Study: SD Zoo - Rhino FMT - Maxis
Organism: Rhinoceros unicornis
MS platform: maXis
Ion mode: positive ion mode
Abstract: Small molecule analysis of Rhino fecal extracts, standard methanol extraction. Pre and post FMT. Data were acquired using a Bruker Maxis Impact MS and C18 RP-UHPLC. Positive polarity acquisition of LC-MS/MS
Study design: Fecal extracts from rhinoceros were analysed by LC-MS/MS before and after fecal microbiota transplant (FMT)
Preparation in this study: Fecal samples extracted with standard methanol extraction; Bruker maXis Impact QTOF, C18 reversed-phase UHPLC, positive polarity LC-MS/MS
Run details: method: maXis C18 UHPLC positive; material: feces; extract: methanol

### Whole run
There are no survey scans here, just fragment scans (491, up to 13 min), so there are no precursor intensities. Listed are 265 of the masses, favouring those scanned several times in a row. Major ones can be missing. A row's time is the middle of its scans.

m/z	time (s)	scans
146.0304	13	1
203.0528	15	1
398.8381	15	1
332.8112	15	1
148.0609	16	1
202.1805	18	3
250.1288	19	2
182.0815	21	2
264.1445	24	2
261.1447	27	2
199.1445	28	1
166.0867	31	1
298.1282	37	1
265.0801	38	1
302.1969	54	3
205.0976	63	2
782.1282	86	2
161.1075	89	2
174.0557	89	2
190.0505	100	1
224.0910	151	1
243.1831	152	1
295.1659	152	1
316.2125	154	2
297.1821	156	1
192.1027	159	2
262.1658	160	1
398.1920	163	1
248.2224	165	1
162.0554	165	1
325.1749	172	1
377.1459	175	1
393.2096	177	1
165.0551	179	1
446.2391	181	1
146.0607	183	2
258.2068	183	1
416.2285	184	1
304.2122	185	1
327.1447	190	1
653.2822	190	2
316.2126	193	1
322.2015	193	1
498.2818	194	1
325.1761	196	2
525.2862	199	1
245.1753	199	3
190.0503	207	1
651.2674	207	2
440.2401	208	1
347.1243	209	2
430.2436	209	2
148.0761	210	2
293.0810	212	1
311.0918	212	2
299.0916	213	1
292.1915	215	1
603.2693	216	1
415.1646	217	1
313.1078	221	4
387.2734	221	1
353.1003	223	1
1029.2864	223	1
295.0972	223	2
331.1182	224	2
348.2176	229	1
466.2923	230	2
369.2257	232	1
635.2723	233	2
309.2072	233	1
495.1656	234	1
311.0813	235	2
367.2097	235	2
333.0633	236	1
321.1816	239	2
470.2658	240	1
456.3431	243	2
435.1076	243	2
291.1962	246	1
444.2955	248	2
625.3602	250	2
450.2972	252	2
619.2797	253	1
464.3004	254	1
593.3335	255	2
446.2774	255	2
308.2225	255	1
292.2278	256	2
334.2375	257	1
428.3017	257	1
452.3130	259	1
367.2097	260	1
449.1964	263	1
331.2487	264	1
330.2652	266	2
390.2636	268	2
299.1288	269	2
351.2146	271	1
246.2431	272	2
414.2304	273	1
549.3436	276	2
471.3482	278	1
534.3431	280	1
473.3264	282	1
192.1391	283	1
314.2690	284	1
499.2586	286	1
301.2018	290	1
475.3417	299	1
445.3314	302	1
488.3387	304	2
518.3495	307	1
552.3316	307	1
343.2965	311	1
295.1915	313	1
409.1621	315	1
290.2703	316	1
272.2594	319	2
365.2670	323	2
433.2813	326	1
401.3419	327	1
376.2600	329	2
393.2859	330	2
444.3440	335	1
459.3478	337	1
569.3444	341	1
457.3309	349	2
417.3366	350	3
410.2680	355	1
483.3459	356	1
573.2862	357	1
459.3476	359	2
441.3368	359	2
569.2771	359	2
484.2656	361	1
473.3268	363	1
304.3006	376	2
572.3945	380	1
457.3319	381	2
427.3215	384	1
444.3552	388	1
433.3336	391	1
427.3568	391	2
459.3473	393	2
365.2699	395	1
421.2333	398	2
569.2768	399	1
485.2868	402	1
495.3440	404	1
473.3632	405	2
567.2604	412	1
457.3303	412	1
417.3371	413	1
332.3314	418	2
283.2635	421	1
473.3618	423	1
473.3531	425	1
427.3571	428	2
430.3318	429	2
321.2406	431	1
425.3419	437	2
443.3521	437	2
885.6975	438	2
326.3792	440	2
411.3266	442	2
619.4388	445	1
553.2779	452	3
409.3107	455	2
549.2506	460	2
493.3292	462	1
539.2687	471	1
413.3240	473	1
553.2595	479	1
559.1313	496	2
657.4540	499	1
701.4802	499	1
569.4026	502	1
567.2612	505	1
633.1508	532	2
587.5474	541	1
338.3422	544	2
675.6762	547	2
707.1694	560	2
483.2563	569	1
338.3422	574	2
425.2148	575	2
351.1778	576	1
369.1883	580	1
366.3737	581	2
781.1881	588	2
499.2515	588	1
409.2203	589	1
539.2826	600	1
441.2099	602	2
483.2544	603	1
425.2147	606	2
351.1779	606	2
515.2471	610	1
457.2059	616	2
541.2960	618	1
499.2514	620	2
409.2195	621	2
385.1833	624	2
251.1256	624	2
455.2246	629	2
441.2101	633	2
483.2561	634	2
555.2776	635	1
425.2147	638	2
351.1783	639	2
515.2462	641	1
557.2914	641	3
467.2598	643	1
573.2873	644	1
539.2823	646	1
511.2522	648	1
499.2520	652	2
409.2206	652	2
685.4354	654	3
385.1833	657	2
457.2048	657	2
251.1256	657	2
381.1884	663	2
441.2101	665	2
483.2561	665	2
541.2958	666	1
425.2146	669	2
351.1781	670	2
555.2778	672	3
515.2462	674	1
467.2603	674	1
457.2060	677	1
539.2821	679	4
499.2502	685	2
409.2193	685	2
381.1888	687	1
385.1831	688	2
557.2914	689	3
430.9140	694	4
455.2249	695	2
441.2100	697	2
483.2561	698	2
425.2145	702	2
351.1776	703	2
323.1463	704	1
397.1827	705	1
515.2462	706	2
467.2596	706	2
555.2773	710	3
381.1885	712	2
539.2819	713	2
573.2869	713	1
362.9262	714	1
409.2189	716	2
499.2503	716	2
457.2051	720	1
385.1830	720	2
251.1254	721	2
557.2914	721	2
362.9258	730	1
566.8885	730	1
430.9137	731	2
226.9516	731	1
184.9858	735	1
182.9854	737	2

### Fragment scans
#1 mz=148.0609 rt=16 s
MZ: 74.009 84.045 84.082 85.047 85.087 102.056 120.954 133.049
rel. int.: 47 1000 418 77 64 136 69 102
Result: glutamic acid, NC(CCC(=O)O)C(=O)O; C5H9NO4, [M+H]+. No standard was run. Likely class: Carboxylic acids and derivatives.
Chance of each structure for C5H9NO4 [M+H]+: 0.97 glutamic acid, NC(CCC(=O)O)C(=O)O; 0.03 not listed
Annotated peaks: 84.045 = C4H6NO+; 102.056 = C4H8NO2+

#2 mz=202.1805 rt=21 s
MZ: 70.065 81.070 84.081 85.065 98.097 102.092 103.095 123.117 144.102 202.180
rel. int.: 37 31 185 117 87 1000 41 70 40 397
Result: Level 3: C11H23NO2 | [M+H]+ | 4-Hydroxy-1-(2-hydroxyethyl)-2,2,6,6-tetramethylpiperidine or isomer | CC1(C)CC(O)CC(C)(C)N1CCO.
Annotated peaks: 81.070 = C6H9+; 84.081 = C5H10N+; 85.065 = C5H9O+; 102.092 = C5H12NO+; 123.117 = C9H15+; 202.180 = C11H24NO2+ (precursor)

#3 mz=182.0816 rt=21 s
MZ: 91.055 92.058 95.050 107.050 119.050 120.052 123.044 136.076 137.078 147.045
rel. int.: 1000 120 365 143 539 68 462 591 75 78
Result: Level 2: Tyrosine | C9H11NO3 | [M+H]+ | NC(Cc1ccc(O)cc1)C(=O)O Regioisomers cannot be ruled out by MS2.
Annotated peaks: 91.055 = C7H7+ benzyl/tropylium; 95.050 = C6H7O+ (*c1ccc(O)cc1); 107.050 = C7H7O+ hydroxybenzyl; 119.050 = C8H7O+; 136.076 = C8H10NO+ tyrosine immonium; 147.045 = C9H7O2+

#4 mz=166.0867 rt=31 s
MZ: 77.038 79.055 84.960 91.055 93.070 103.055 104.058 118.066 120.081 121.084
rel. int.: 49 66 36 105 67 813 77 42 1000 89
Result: Phenylalanine, C9H11NO2, [M+H]+, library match (level 2). SMILES O=C(O)C(N)Cc1ccccc1.
Annotated peaks: 79.055 = C6H7+ (*c1ccccc1); 91.055 = C7H7+ benzyl/tropylium; 93.070 = C7H9+ (*Cc1ccccc1); 103.055 = C8H7+; 118.066 = C8H8N+; 120.081 = C8H10N+ phenylalanine immonium

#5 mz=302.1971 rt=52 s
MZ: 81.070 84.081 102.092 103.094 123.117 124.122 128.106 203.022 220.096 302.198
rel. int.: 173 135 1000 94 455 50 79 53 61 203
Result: [M+H]+ of C15H27NO5; best candidate, uncertain: CC1(C)CC(OC(=O)CCC(=O)O)CC(C)(C)N1CCO.
Chance of each structure for C15H27NO5 [M+H]+: 0.64 CC1(C)CC(OC(=O)CCC(=O)O)CC(C)(C)N1CCO; 0.05 CC1(C)CC(O)CC(C)(C)N1CCOC(=O)CCC(=O)O; 0.04 CCON1C(C)(C)CC(OC(=O)CCC(=O)O)CC1(C)C; 0.03 CC(O)N1C(C)(C)CC(OC(=O)CCC(=O)O)CC1(C)C; 0.24 not listed
Annotated peaks: 81.070 = C6H9+; 84.081 = C5H10N+; 102.092 = C5H12NO+; 123.117 = C9H15+; 302.198 = C15H28NO5+ (precursor)

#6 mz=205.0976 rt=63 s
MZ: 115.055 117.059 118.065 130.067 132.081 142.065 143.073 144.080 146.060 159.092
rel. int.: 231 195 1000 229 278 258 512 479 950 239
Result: [M+H]+ of Tryptophan (C11H12N2O2); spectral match. NC(Cc1c[nH]c2ccccc12)C(=O)O A positional isomer or stereoisomer could give the same spectrum.
Annotated peaks: 115.055 = C9H7+; 118.065 = C8H8N+ (*c1c[nH]c2ccccc12); 132.081 = C9H10N+ (*Cc1c[nH]c2ccccc12); 142.065 = C10H8N+; 143.073 = C10H9N+•; 144.080 = C10H10N+; 146.060 = C9H8NO+; 159.092 = C10H11N2+ tryptophan immonium

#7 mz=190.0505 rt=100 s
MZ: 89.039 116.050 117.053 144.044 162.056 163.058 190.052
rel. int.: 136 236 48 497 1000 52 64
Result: [M+H]+ of C10H7NO3, probably Kynurenic acid, O=C(O)c1cc(=O)c2ccccc2[nH]1. Likely class: Quinolines and derivatives.
Chance of each structure for C10H7NO3 [M+H]+: 0.71 Kynurenic acid, O=C(O)c1cc(=O)c2ccccc2[nH]1; 0.05 8-hydroxy-2-quinolinecarboxylic acid, O=C(O)c1ccc2cccc(O)c2n1; 0.24 not listed
Annotated peaks: 89.039 = C7H5+; 116.050 = C8H6N+; 144.044 = C9H6NO+; 162.056 = C9H8NO2+; 190.052 = C10H8NO3+ (precursor)

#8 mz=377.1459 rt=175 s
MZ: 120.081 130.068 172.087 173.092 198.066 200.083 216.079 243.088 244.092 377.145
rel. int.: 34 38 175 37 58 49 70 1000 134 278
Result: Riboflavin, Cc1cc2nc3c(=O)[nH]c(=O)nc-3n(CC(O)C(O)C(O)CO)c2cc1C; C17H20N4O6, [M+H]+. No standard was run.
Chance of each structure for C17H20N4O6 [M+H]+: 0.92 Riboflavin, Cc1cc2nc3c(=O)[nH]c(=O)nc-3n(CC(O)C(O)C(O)CO)c2cc1C; 0.08 not listed
Annotated peaks: 172.087 = C10H10N3+; 198.066 = C11H8N3O+; 200.083 = C11H10N3O+; 377.145 = C17H21N4O6+ (precursor)

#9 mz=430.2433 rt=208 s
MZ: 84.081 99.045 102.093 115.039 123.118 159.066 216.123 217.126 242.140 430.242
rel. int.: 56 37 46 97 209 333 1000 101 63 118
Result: [M+H]+ of C21H35NO8, probably COC(=O)CCC(=O)OCCN1C(C)(C)CC(OC(=O)CCC(=O)OC)CC1(C)C. Likely class: Carboxylic acids and derivatives.
Chance of each structure for C21H35NO8 [M+H]+: 0.78 COC(=O)CCC(=O)OCCN1C(C)(C)CC(OC(=O)CCC(=O)OC)CC1(C)C; 0.22 not listed
Annotated peaks: 84.081 = C5H10N+ tetrahydropyridinium (piperidine type); 115.039 = C5H7O3+ (*C(=O)CCC(=O)OC); 123.118 = C9H15+; 159.066 = C7H11O4+ (*CCOC(=O)CCC(=O)OC); 216.123 = C10H18NO4+; 242.140 = C12H20NO4+; 430.242 = C21H36NO8+ (precursor)

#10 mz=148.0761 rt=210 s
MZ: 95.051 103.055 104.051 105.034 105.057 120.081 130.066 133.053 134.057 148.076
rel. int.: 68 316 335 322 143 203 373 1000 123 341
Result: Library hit: 3-methyl-2-oxindole; C9H9NO; [M+H]+; CC1C(=O)Nc2ccccc21. The isomer Cc1c(O)[nH]c2ccccc12 fits about as well.
Annotated peaks: 103.055 = C8H7+; 104.051 = C7H6N+; 105.034 = C7H5O+; 105.057 = C7H7N+•; 120.081 = C8H10N+; 130.066 = C9H8N+; 133.053 = C8H7NO+•; 148.076 = C9H10NO+ (precursor)

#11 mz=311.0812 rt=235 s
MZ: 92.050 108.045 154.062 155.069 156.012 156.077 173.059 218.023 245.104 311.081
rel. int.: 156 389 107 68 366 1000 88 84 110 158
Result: [M+H]+ of C12H14N4O4S, probably Sulfadimethoxine, COc1cc(NS(=O)(=O)c2ccc(N)cc2)nc(OC)n1.
Chance of each structure for C12H14N4O4S [M+H]+: 0.79 Sulfadimethoxine, COc1cc(NS(=O)(=O)c2ccc(N)cc2)nc(OC)n1; 0.09 sulphamoprine, COc1cc(OC)nc(NS(=O)(=O)c2ccc(N)cc2)n1; 0.05 Sulfadoxine, COc1ncnc(NS(=O)(=O)c2ccc(N)cc2)c1OC; 0.07 not listed
Annotated peaks: 92.050 = C6H6N+ (*c1ccc(N)cc1); 108.045 = C6H6NO+; 154.062 = C6H8N3O2+ (*Nc1cc(OC)nc(OC)n1); 156.012 = C6H6NO2S+ (*S(=O)(=O)c1ccc(N)cc1); 156.077 = C6H10N3O2+ (*Nc1cc(OC)nc(OC)n1); 218.023 = C6H8N3O4S+ (*S(=O)(=O)Nc1cc(OC)nc(OC)n1); 245.104 = C12H13N4O2+; 311.081 = C12H15N4O4S+ (precursor)

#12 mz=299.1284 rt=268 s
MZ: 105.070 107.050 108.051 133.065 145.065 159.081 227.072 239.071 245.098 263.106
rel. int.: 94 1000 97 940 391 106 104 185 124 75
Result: Formula C18H18O4, ion [M+H]+. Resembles Enterolactone (O=C1OCC(Cc2cccc(O)c2)C1Cc1cccc(O)c1) but not peak for peak; possibly an isomer.
Annotated peaks: 105.070 = C8H9+; 107.050 = C7H7O+; 133.065 = C9H9O+; 145.065 = C10H9O+; 159.081 = C11H11O+; 245.098 = C18H13O+; 263.106 = C18H15O2+

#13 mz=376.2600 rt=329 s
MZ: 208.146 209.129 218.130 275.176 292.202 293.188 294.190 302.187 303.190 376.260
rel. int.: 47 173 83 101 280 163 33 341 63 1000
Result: [M+H]+ of C21H33N3O3, probably CC(C)(C)C(=O)Nc1cc(NC(=O)C(C)(C)C)cc(NC(=O)C(C)(C)C)c1. Likely class: Benzene and substituted derivatives.
Chance of each structure for C21H33N3O3 [M+H]+: 0.71 CC(C)(C)C(=O)Nc1cc(NC(=O)C(C)(C)C)cc(NC(=O)C(C)(C)C)c1; 0.29 not listed
Annotated peaks: 208.146 = C11H18N3O+; 209.129 = C11H17N2O2+; 218.130 = C12H16N3O+; 275.176 = C16H23N2O2+ (*c1cc(NC(=O)C(C)(C)C)cc(NC(=O)C(C)(C)C)c1); 292.202 = C16H26N3O2+ (*Nc1cc(NC(=O)C(C)(C)C)cc(NC(=O)C(C)(C)C)c1); 293.188 = C16H25N2O3+; 302.187 = C17H24N3O2+; 376.260 = C21H34N3O3+ (precursor)

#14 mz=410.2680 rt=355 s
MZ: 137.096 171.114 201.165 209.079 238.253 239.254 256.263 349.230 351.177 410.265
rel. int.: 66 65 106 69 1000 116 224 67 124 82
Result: Likely the lipid LPE O-14:1 (C19H40NO6P, [M+H]+). A better scan would help confirm this.
Annotated peaks: 137.096 = C9H13O+; 201.165 = C15H21+; 238.253 = C16H32N+; 256.263 = C16H34NO+; 410.265 = C19H41NO6P+ (precursor)

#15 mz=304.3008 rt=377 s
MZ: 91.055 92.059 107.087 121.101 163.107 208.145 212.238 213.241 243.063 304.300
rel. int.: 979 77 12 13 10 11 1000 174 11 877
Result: [M]+ of C21H38N: Benzododecinium, CCCCCCCCCCCC[N+](C)(C)Cc1ccccc1, or an isomer much like it.
Annotated peaks: 91.055 = C7H7+; 212.238 = C14H30N+; 304.300 = C21H38N+ (precursor)

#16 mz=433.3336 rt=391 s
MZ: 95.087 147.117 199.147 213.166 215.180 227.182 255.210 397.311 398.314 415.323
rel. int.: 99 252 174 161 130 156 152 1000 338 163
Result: Likely trihydroxycholestanoic acid, CC(CCCC(C)C1CCC2C3C(O)CC4CC(O)CCC4(C)C3CC(O)C12C)C(=O)O or a close isomer (C27H46O5, [M+H-H2O]+).
Chance of each structure: 0.13 trihydroxycholestanoic acid, CC(CCCC(C)C1CCC2C3C(O)CC4CC(O)CCC4(C)C3CC(O)C12C)C(=O)O as [M+H-H2O]+; 0.04 3beta,7alpha-Dihydroxy-5-cholestenoate, CC(CCCC(C)C1CCC2C3C(O)C=C4CC(O)CCC4(C)C3CCC12C)C(=O)O as [M+H]+; 0.04 3beta,4beta-dihydroxycholest-5-en-26-oate, CC(CCCC(C)C1CCC2C3CC=C4C(O)C(O)CCC4(C)C3CCC12C)C(=O)O as [M+H]+; 0.79 not listed
Annotated peaks: 95.087 = C7H11+; 147.117 = C11H15+; 213.166 = C16H21+; 215.180 = C16H23+; 255.210 = C19H27+; 397.311 = C27H41O2+; 415.323 = C27H43O3+

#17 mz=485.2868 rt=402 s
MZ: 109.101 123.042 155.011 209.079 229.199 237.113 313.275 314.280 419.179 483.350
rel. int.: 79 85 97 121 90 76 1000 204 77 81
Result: Likely the lipid LPG 16:0 (C22H45O9P, [M+H]+).
Annotated peaks: 109.101 = C8H13+; 155.011 = C3H8O5P+; 313.275 = C19H37O3+

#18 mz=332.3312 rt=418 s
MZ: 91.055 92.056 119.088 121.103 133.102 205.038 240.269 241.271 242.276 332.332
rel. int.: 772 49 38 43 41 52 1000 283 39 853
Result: [M]+ of C23H42N: Benzyl-dimethyl-tetradecylammonium, CCCCCCCCCCCCCC[N+](C)(C)Cc1ccccc1, or an isomer much like it. Likely class: Benzene and substituted derivatives.
Annotated peaks: 91.055 = C7H7+; 133.102 = C10H13+; 240.269 = C16H34N+; 332.332 = C23H42N+ (precursor)

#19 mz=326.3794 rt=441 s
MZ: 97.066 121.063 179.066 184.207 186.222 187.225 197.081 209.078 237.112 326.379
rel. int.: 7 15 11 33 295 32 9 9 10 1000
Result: Likely Didecyl-dimethylammonium, CCCCCCCCCC[N+](C)(C)CCCCCCCCCC or a close isomer (C22H48N, [M]+). A better scan would help confirm this.
Chance of each structure for C22H48N [M]+: 0.35 Didecyl-dimethylammonium, CCCCCCCCCC[N+](C)(C)CCCCCCCCCC; 0.65 not listed
Annotated peaks: 184.207 = C12H26N+; 186.222 = C12H28N+; 326.379 = C22H48N+ (precursor)

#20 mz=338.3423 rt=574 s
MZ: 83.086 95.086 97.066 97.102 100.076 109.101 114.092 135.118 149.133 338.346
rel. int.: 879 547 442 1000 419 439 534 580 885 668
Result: [M+H]+ of FA 22:1 amide, C22H43NO; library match, given at the level the spectrum supports. The chain is known only by its carbons and double bonds.
Annotated peaks: 83.086 = C6H11+; 95.086 = C7H11+; 97.066 = C6H9O+; 97.102 = C7H13+; 100.076 = C5H10NO+; 109.101 = C8H13+; 114.092 = C6H12NO+; 135.118 = C10H15+; 149.133 = C11H17+; 338.346 = C22H44NO+ (precursor)

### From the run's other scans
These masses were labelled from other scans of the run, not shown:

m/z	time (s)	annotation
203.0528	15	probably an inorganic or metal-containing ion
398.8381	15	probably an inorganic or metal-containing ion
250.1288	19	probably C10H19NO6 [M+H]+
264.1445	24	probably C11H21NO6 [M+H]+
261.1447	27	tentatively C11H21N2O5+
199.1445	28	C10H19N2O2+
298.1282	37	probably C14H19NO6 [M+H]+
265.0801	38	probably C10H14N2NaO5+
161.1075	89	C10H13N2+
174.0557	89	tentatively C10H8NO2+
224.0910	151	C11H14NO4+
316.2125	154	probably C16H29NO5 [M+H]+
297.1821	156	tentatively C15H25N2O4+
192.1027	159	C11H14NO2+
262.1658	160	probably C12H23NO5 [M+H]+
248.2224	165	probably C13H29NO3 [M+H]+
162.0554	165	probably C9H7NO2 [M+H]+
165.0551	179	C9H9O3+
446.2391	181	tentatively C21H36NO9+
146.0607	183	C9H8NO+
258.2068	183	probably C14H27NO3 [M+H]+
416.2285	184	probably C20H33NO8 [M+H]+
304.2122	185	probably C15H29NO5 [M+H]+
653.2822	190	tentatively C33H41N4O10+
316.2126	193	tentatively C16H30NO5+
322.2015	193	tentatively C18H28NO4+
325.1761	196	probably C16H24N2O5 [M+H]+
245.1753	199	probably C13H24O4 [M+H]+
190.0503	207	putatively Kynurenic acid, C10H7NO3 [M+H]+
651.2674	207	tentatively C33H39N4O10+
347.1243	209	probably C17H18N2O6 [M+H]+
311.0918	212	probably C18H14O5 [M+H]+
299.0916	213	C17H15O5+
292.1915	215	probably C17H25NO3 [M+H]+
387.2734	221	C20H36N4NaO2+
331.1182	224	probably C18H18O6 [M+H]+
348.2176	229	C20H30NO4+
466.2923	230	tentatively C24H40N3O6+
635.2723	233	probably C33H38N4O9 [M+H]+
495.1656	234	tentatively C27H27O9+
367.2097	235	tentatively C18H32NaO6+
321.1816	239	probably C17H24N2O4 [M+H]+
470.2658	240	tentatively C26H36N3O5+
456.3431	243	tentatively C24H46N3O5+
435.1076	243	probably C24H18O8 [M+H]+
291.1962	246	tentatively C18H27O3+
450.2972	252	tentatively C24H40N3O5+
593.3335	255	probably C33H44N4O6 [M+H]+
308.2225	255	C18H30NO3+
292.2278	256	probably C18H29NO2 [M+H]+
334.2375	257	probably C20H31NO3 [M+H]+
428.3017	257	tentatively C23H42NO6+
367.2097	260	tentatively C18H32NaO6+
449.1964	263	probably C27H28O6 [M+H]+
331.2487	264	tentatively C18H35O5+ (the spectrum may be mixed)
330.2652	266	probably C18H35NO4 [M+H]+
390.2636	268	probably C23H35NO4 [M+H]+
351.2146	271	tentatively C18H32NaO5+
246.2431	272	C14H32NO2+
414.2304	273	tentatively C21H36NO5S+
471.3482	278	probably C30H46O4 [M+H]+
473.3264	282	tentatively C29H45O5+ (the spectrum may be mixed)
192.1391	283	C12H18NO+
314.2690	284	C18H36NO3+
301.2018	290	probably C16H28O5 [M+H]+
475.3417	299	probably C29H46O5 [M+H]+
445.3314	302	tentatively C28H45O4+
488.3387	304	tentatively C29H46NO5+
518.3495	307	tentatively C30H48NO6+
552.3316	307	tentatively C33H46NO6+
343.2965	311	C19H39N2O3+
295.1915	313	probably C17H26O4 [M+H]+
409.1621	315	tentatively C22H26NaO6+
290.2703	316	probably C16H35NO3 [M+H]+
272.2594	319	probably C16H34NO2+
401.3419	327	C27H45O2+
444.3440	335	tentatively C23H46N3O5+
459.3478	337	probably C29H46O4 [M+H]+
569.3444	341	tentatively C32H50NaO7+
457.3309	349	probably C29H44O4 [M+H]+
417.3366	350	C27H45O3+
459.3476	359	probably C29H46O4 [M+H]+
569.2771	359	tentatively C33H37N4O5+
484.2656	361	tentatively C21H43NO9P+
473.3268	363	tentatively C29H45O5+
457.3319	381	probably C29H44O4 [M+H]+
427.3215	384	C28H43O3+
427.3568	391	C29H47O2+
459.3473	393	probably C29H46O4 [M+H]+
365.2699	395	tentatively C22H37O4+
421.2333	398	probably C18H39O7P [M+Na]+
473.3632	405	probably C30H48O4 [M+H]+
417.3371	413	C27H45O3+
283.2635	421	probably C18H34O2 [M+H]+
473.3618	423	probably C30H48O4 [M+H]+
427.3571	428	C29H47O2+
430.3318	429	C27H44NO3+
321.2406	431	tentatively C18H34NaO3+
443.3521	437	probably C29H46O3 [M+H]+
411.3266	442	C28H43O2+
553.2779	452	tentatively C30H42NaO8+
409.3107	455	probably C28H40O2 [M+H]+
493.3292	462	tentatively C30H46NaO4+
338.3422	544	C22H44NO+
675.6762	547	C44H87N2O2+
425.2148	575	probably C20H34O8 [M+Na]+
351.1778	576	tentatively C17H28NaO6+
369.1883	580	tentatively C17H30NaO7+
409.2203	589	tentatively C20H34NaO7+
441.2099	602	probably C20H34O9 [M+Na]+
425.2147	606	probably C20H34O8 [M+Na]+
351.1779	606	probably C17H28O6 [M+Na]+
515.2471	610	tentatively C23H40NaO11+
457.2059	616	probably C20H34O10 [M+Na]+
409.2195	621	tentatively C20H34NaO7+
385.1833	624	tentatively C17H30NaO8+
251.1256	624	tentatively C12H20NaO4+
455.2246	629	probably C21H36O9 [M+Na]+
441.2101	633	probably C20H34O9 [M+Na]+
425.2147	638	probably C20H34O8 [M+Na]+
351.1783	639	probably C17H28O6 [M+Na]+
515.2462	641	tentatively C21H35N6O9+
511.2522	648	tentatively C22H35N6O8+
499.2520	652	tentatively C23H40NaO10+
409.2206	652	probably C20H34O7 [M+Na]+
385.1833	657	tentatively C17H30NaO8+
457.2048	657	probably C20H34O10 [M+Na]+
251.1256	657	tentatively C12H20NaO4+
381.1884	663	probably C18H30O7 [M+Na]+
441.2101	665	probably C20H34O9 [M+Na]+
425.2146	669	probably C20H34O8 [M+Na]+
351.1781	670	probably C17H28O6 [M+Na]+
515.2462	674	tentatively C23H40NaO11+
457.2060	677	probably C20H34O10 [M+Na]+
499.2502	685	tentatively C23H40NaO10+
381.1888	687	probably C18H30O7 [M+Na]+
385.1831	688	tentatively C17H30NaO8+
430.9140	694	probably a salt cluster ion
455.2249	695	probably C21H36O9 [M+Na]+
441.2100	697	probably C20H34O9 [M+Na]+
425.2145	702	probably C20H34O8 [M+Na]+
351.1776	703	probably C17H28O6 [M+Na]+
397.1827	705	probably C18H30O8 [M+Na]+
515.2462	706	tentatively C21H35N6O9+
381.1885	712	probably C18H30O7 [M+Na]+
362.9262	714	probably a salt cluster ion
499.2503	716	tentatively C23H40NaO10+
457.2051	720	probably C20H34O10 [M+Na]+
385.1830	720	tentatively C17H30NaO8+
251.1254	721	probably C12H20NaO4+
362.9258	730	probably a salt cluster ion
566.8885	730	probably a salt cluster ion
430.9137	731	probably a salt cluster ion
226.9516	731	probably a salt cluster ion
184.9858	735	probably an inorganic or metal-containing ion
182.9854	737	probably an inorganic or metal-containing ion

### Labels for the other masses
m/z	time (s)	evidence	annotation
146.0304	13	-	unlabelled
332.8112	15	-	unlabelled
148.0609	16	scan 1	glutamic acid, C5H9NO4 [M+H]+
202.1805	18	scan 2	tentatively 4-Hydroxy-1-(2-hydroxyethyl)-2,2,6,6-tetramethylpiperidine or an isomer, C11H23NO2 [M+H]+, usually a lab contaminant
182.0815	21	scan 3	putatively Tyrosine, C9H11NO3 [M+H]+
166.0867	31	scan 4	putatively Phenylalanine, C9H11NO2 [M+H]+
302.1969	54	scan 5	tentatively CC1(C)CC(OC(=O)CCC(=O)O)CC(C)(C)N1CCO, C15H27NO5 [M+H]+, usually a lab contaminant
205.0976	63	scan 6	putatively Tryptophan, C11H12N2O2 [M+H]+
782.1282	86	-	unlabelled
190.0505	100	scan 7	likely Kynurenic acid, C10H7NO3 [M+H]+
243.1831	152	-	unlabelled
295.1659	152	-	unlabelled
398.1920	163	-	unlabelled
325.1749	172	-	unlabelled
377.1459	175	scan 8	Riboflavin, C17H20N4O6 [M+H]+
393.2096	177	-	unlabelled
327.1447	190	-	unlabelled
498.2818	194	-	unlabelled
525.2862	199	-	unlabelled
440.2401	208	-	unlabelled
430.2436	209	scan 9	likely COC(=O)CCC(=O)OCCN1C(C)(C)CC(OC(=O)CCC(=O)OC)CC1(C)C, C21H35NO8 [M+H]+, usually a lab contaminant
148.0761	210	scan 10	putatively 3-methyl-2-oxindole or an isomer, C9H9NO [M+H]+
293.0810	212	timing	probably [M+H-H2O]+ of the molecule that gives 311.0918 (C18H14O5)
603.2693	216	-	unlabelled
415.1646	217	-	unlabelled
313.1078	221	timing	probably [M+H-H2O]+ of the molecule that gives 331.1182 (C18H18O6)
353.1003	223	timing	probably [M+Na]+ of the molecule that gives 331.1182 (C18H18O6)
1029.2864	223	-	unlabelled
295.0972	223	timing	probably [M+H-2H2O]+ of the molecule that gives 331.1182 (C18H18O6)
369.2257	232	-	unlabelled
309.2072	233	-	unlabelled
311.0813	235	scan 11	likely Sulfadimethoxine, C12H14N4O4S [M+H]+, often an added standard
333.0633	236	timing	probably [M+Na]+ of the molecule that gives 311.0813 (likely Sulfadimethoxine), often an added standard
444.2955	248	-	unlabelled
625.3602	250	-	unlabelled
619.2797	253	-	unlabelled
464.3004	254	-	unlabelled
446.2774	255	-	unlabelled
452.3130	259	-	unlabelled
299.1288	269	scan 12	tentatively Enterolactone or an isomer, C18H18O4 [M+H]+
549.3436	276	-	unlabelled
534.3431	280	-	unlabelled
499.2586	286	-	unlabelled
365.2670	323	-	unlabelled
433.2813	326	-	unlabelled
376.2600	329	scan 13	likely CC(C)(C)C(=O)Nc1cc(NC(=O)C(C)(C)C)cc(NC(=O)C(C)(C)C)c1, C21H33N3O3 [M+H]+, usually a lab contaminant
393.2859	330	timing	probably [M+NH4]+ of the molecule that gives 376.2600 (C21H33N3O3), usually a lab contaminant
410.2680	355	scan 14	likely LPE O-14:1, C19H40NO6P [M+H]+
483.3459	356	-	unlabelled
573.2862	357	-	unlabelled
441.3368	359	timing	probably [M+H-H2O]+ of the molecule that gives 459.3476 (C29H46O4)
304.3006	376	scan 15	Benzododecinium or an isomer, C21H38N [M]+, usually a lab contaminant
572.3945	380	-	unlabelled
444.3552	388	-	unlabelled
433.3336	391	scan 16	likely trihydroxycholestanoic acid or an isomer, C27H46O5 [M+H-H2O]+
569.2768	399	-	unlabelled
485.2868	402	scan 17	likely LPG 16:0, C22H45O9P [M+H]+
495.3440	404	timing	probably [M+Na]+ of the molecule that gives 473.3632 (C30H48O4)
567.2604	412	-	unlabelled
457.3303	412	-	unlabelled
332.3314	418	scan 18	Benzyl-dimethyl-tetradecylammonium or an isomer, C23H42N [M]+, usually a lab contaminant
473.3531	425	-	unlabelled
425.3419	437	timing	probably [M+H-H2O]+ of the molecule that gives 443.3521 (C29H46O3)
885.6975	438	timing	probably [2M+H]+ of the molecule that gives 443.3521 (C29H46O3)
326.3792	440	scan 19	likely Didecyl-dimethylammonium or an isomer, C22H48N [M]+, usually a lab contaminant
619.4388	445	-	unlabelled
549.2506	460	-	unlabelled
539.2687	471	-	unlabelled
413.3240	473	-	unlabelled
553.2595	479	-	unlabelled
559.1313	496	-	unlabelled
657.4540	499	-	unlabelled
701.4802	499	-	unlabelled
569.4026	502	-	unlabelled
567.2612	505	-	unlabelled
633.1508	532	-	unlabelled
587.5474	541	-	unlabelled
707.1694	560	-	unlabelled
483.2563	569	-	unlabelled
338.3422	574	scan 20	putatively FA 22:1 amide, C22H43NO [M+H]+, usually a lab contaminant
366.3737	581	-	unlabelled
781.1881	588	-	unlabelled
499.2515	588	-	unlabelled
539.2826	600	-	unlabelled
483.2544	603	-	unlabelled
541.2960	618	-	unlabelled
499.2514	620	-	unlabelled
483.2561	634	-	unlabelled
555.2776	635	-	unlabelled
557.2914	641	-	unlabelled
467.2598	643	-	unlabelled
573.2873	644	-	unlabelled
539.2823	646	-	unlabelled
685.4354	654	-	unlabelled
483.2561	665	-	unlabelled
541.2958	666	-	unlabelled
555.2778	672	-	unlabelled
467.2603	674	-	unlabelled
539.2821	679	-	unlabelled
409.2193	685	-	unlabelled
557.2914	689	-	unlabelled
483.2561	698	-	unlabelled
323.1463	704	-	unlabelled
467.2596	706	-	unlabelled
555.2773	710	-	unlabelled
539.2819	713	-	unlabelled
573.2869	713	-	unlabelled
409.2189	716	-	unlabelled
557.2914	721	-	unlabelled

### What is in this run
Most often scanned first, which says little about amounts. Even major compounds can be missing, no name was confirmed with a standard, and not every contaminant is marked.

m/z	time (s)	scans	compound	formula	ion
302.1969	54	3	tentatively CC1(C)CC(OC(=O)CCC(=O)O)CC(C)(C)N1CCO, usually a lab contaminant	C15H27NO5	[M+H]+
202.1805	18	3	tentatively 4-Hydroxy-1-(2-hydroxyethyl)-2,2,6,6-tetramethylpiperidine or an isomer, usually a lab contaminant	C11H23NO2	[M+H]+
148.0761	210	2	putatively 3-methyl-2-oxindole or an isomer	C9H9NO	[M+H]+
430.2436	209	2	likely COC(=O)CCC(=O)OCCN1C(C)(C)CC(OC(=O)CCC(=O)OC)CC1(C)C, usually a lab contaminant	C21H35NO8	[M+H]+
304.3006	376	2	Benzododecinium or an isomer, usually a lab contaminant	C21H38N	[M]+
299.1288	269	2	tentatively Enterolactone or an isomer	C18H18O4	[M+H]+
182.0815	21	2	putatively Tyrosine	C9H11NO3	[M+H]+
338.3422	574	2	putatively FA 22:1 amide, usually a lab contaminant	C22H43NO	[M+H]+
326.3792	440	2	likely Didecyl-dimethylammonium or an isomer, usually a lab contaminant	C22H48N	[M]+
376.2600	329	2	likely CC(C)(C)C(=O)Nc1cc(NC(=O)C(C)(C)C)cc(NC(=O)C(C)(C)C)c1, usually a lab contaminant	C21H33N3O3	[M+H]+
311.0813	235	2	likely Sulfadimethoxine, often an added standard	C12H14N4O4S	[M+H]+
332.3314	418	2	Benzyl-dimethyl-tetradecylammonium or an isomer, usually a lab contaminant	C23H42N	[M]+
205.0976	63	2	putatively Tryptophan	C11H12N2O2	[M+H]+
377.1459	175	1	Riboflavin	C17H20N4O6	[M+H]+
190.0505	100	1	likely Kynurenic acid	C10H7NO3	[M+H]+
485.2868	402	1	likely LPG 16:0	C22H45O9P	[M+H]+
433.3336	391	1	likely trihydroxycholestanoic acid or an isomer	C27H46O5	[M+H-H2O]+
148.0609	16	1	glutamic acid	C5H9NO4	[M+H]+
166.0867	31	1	putatively Phenylalanine	C9H11NO2	[M+H]+
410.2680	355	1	likely LPE O-14:1	C19H40NO6P	[M+H]+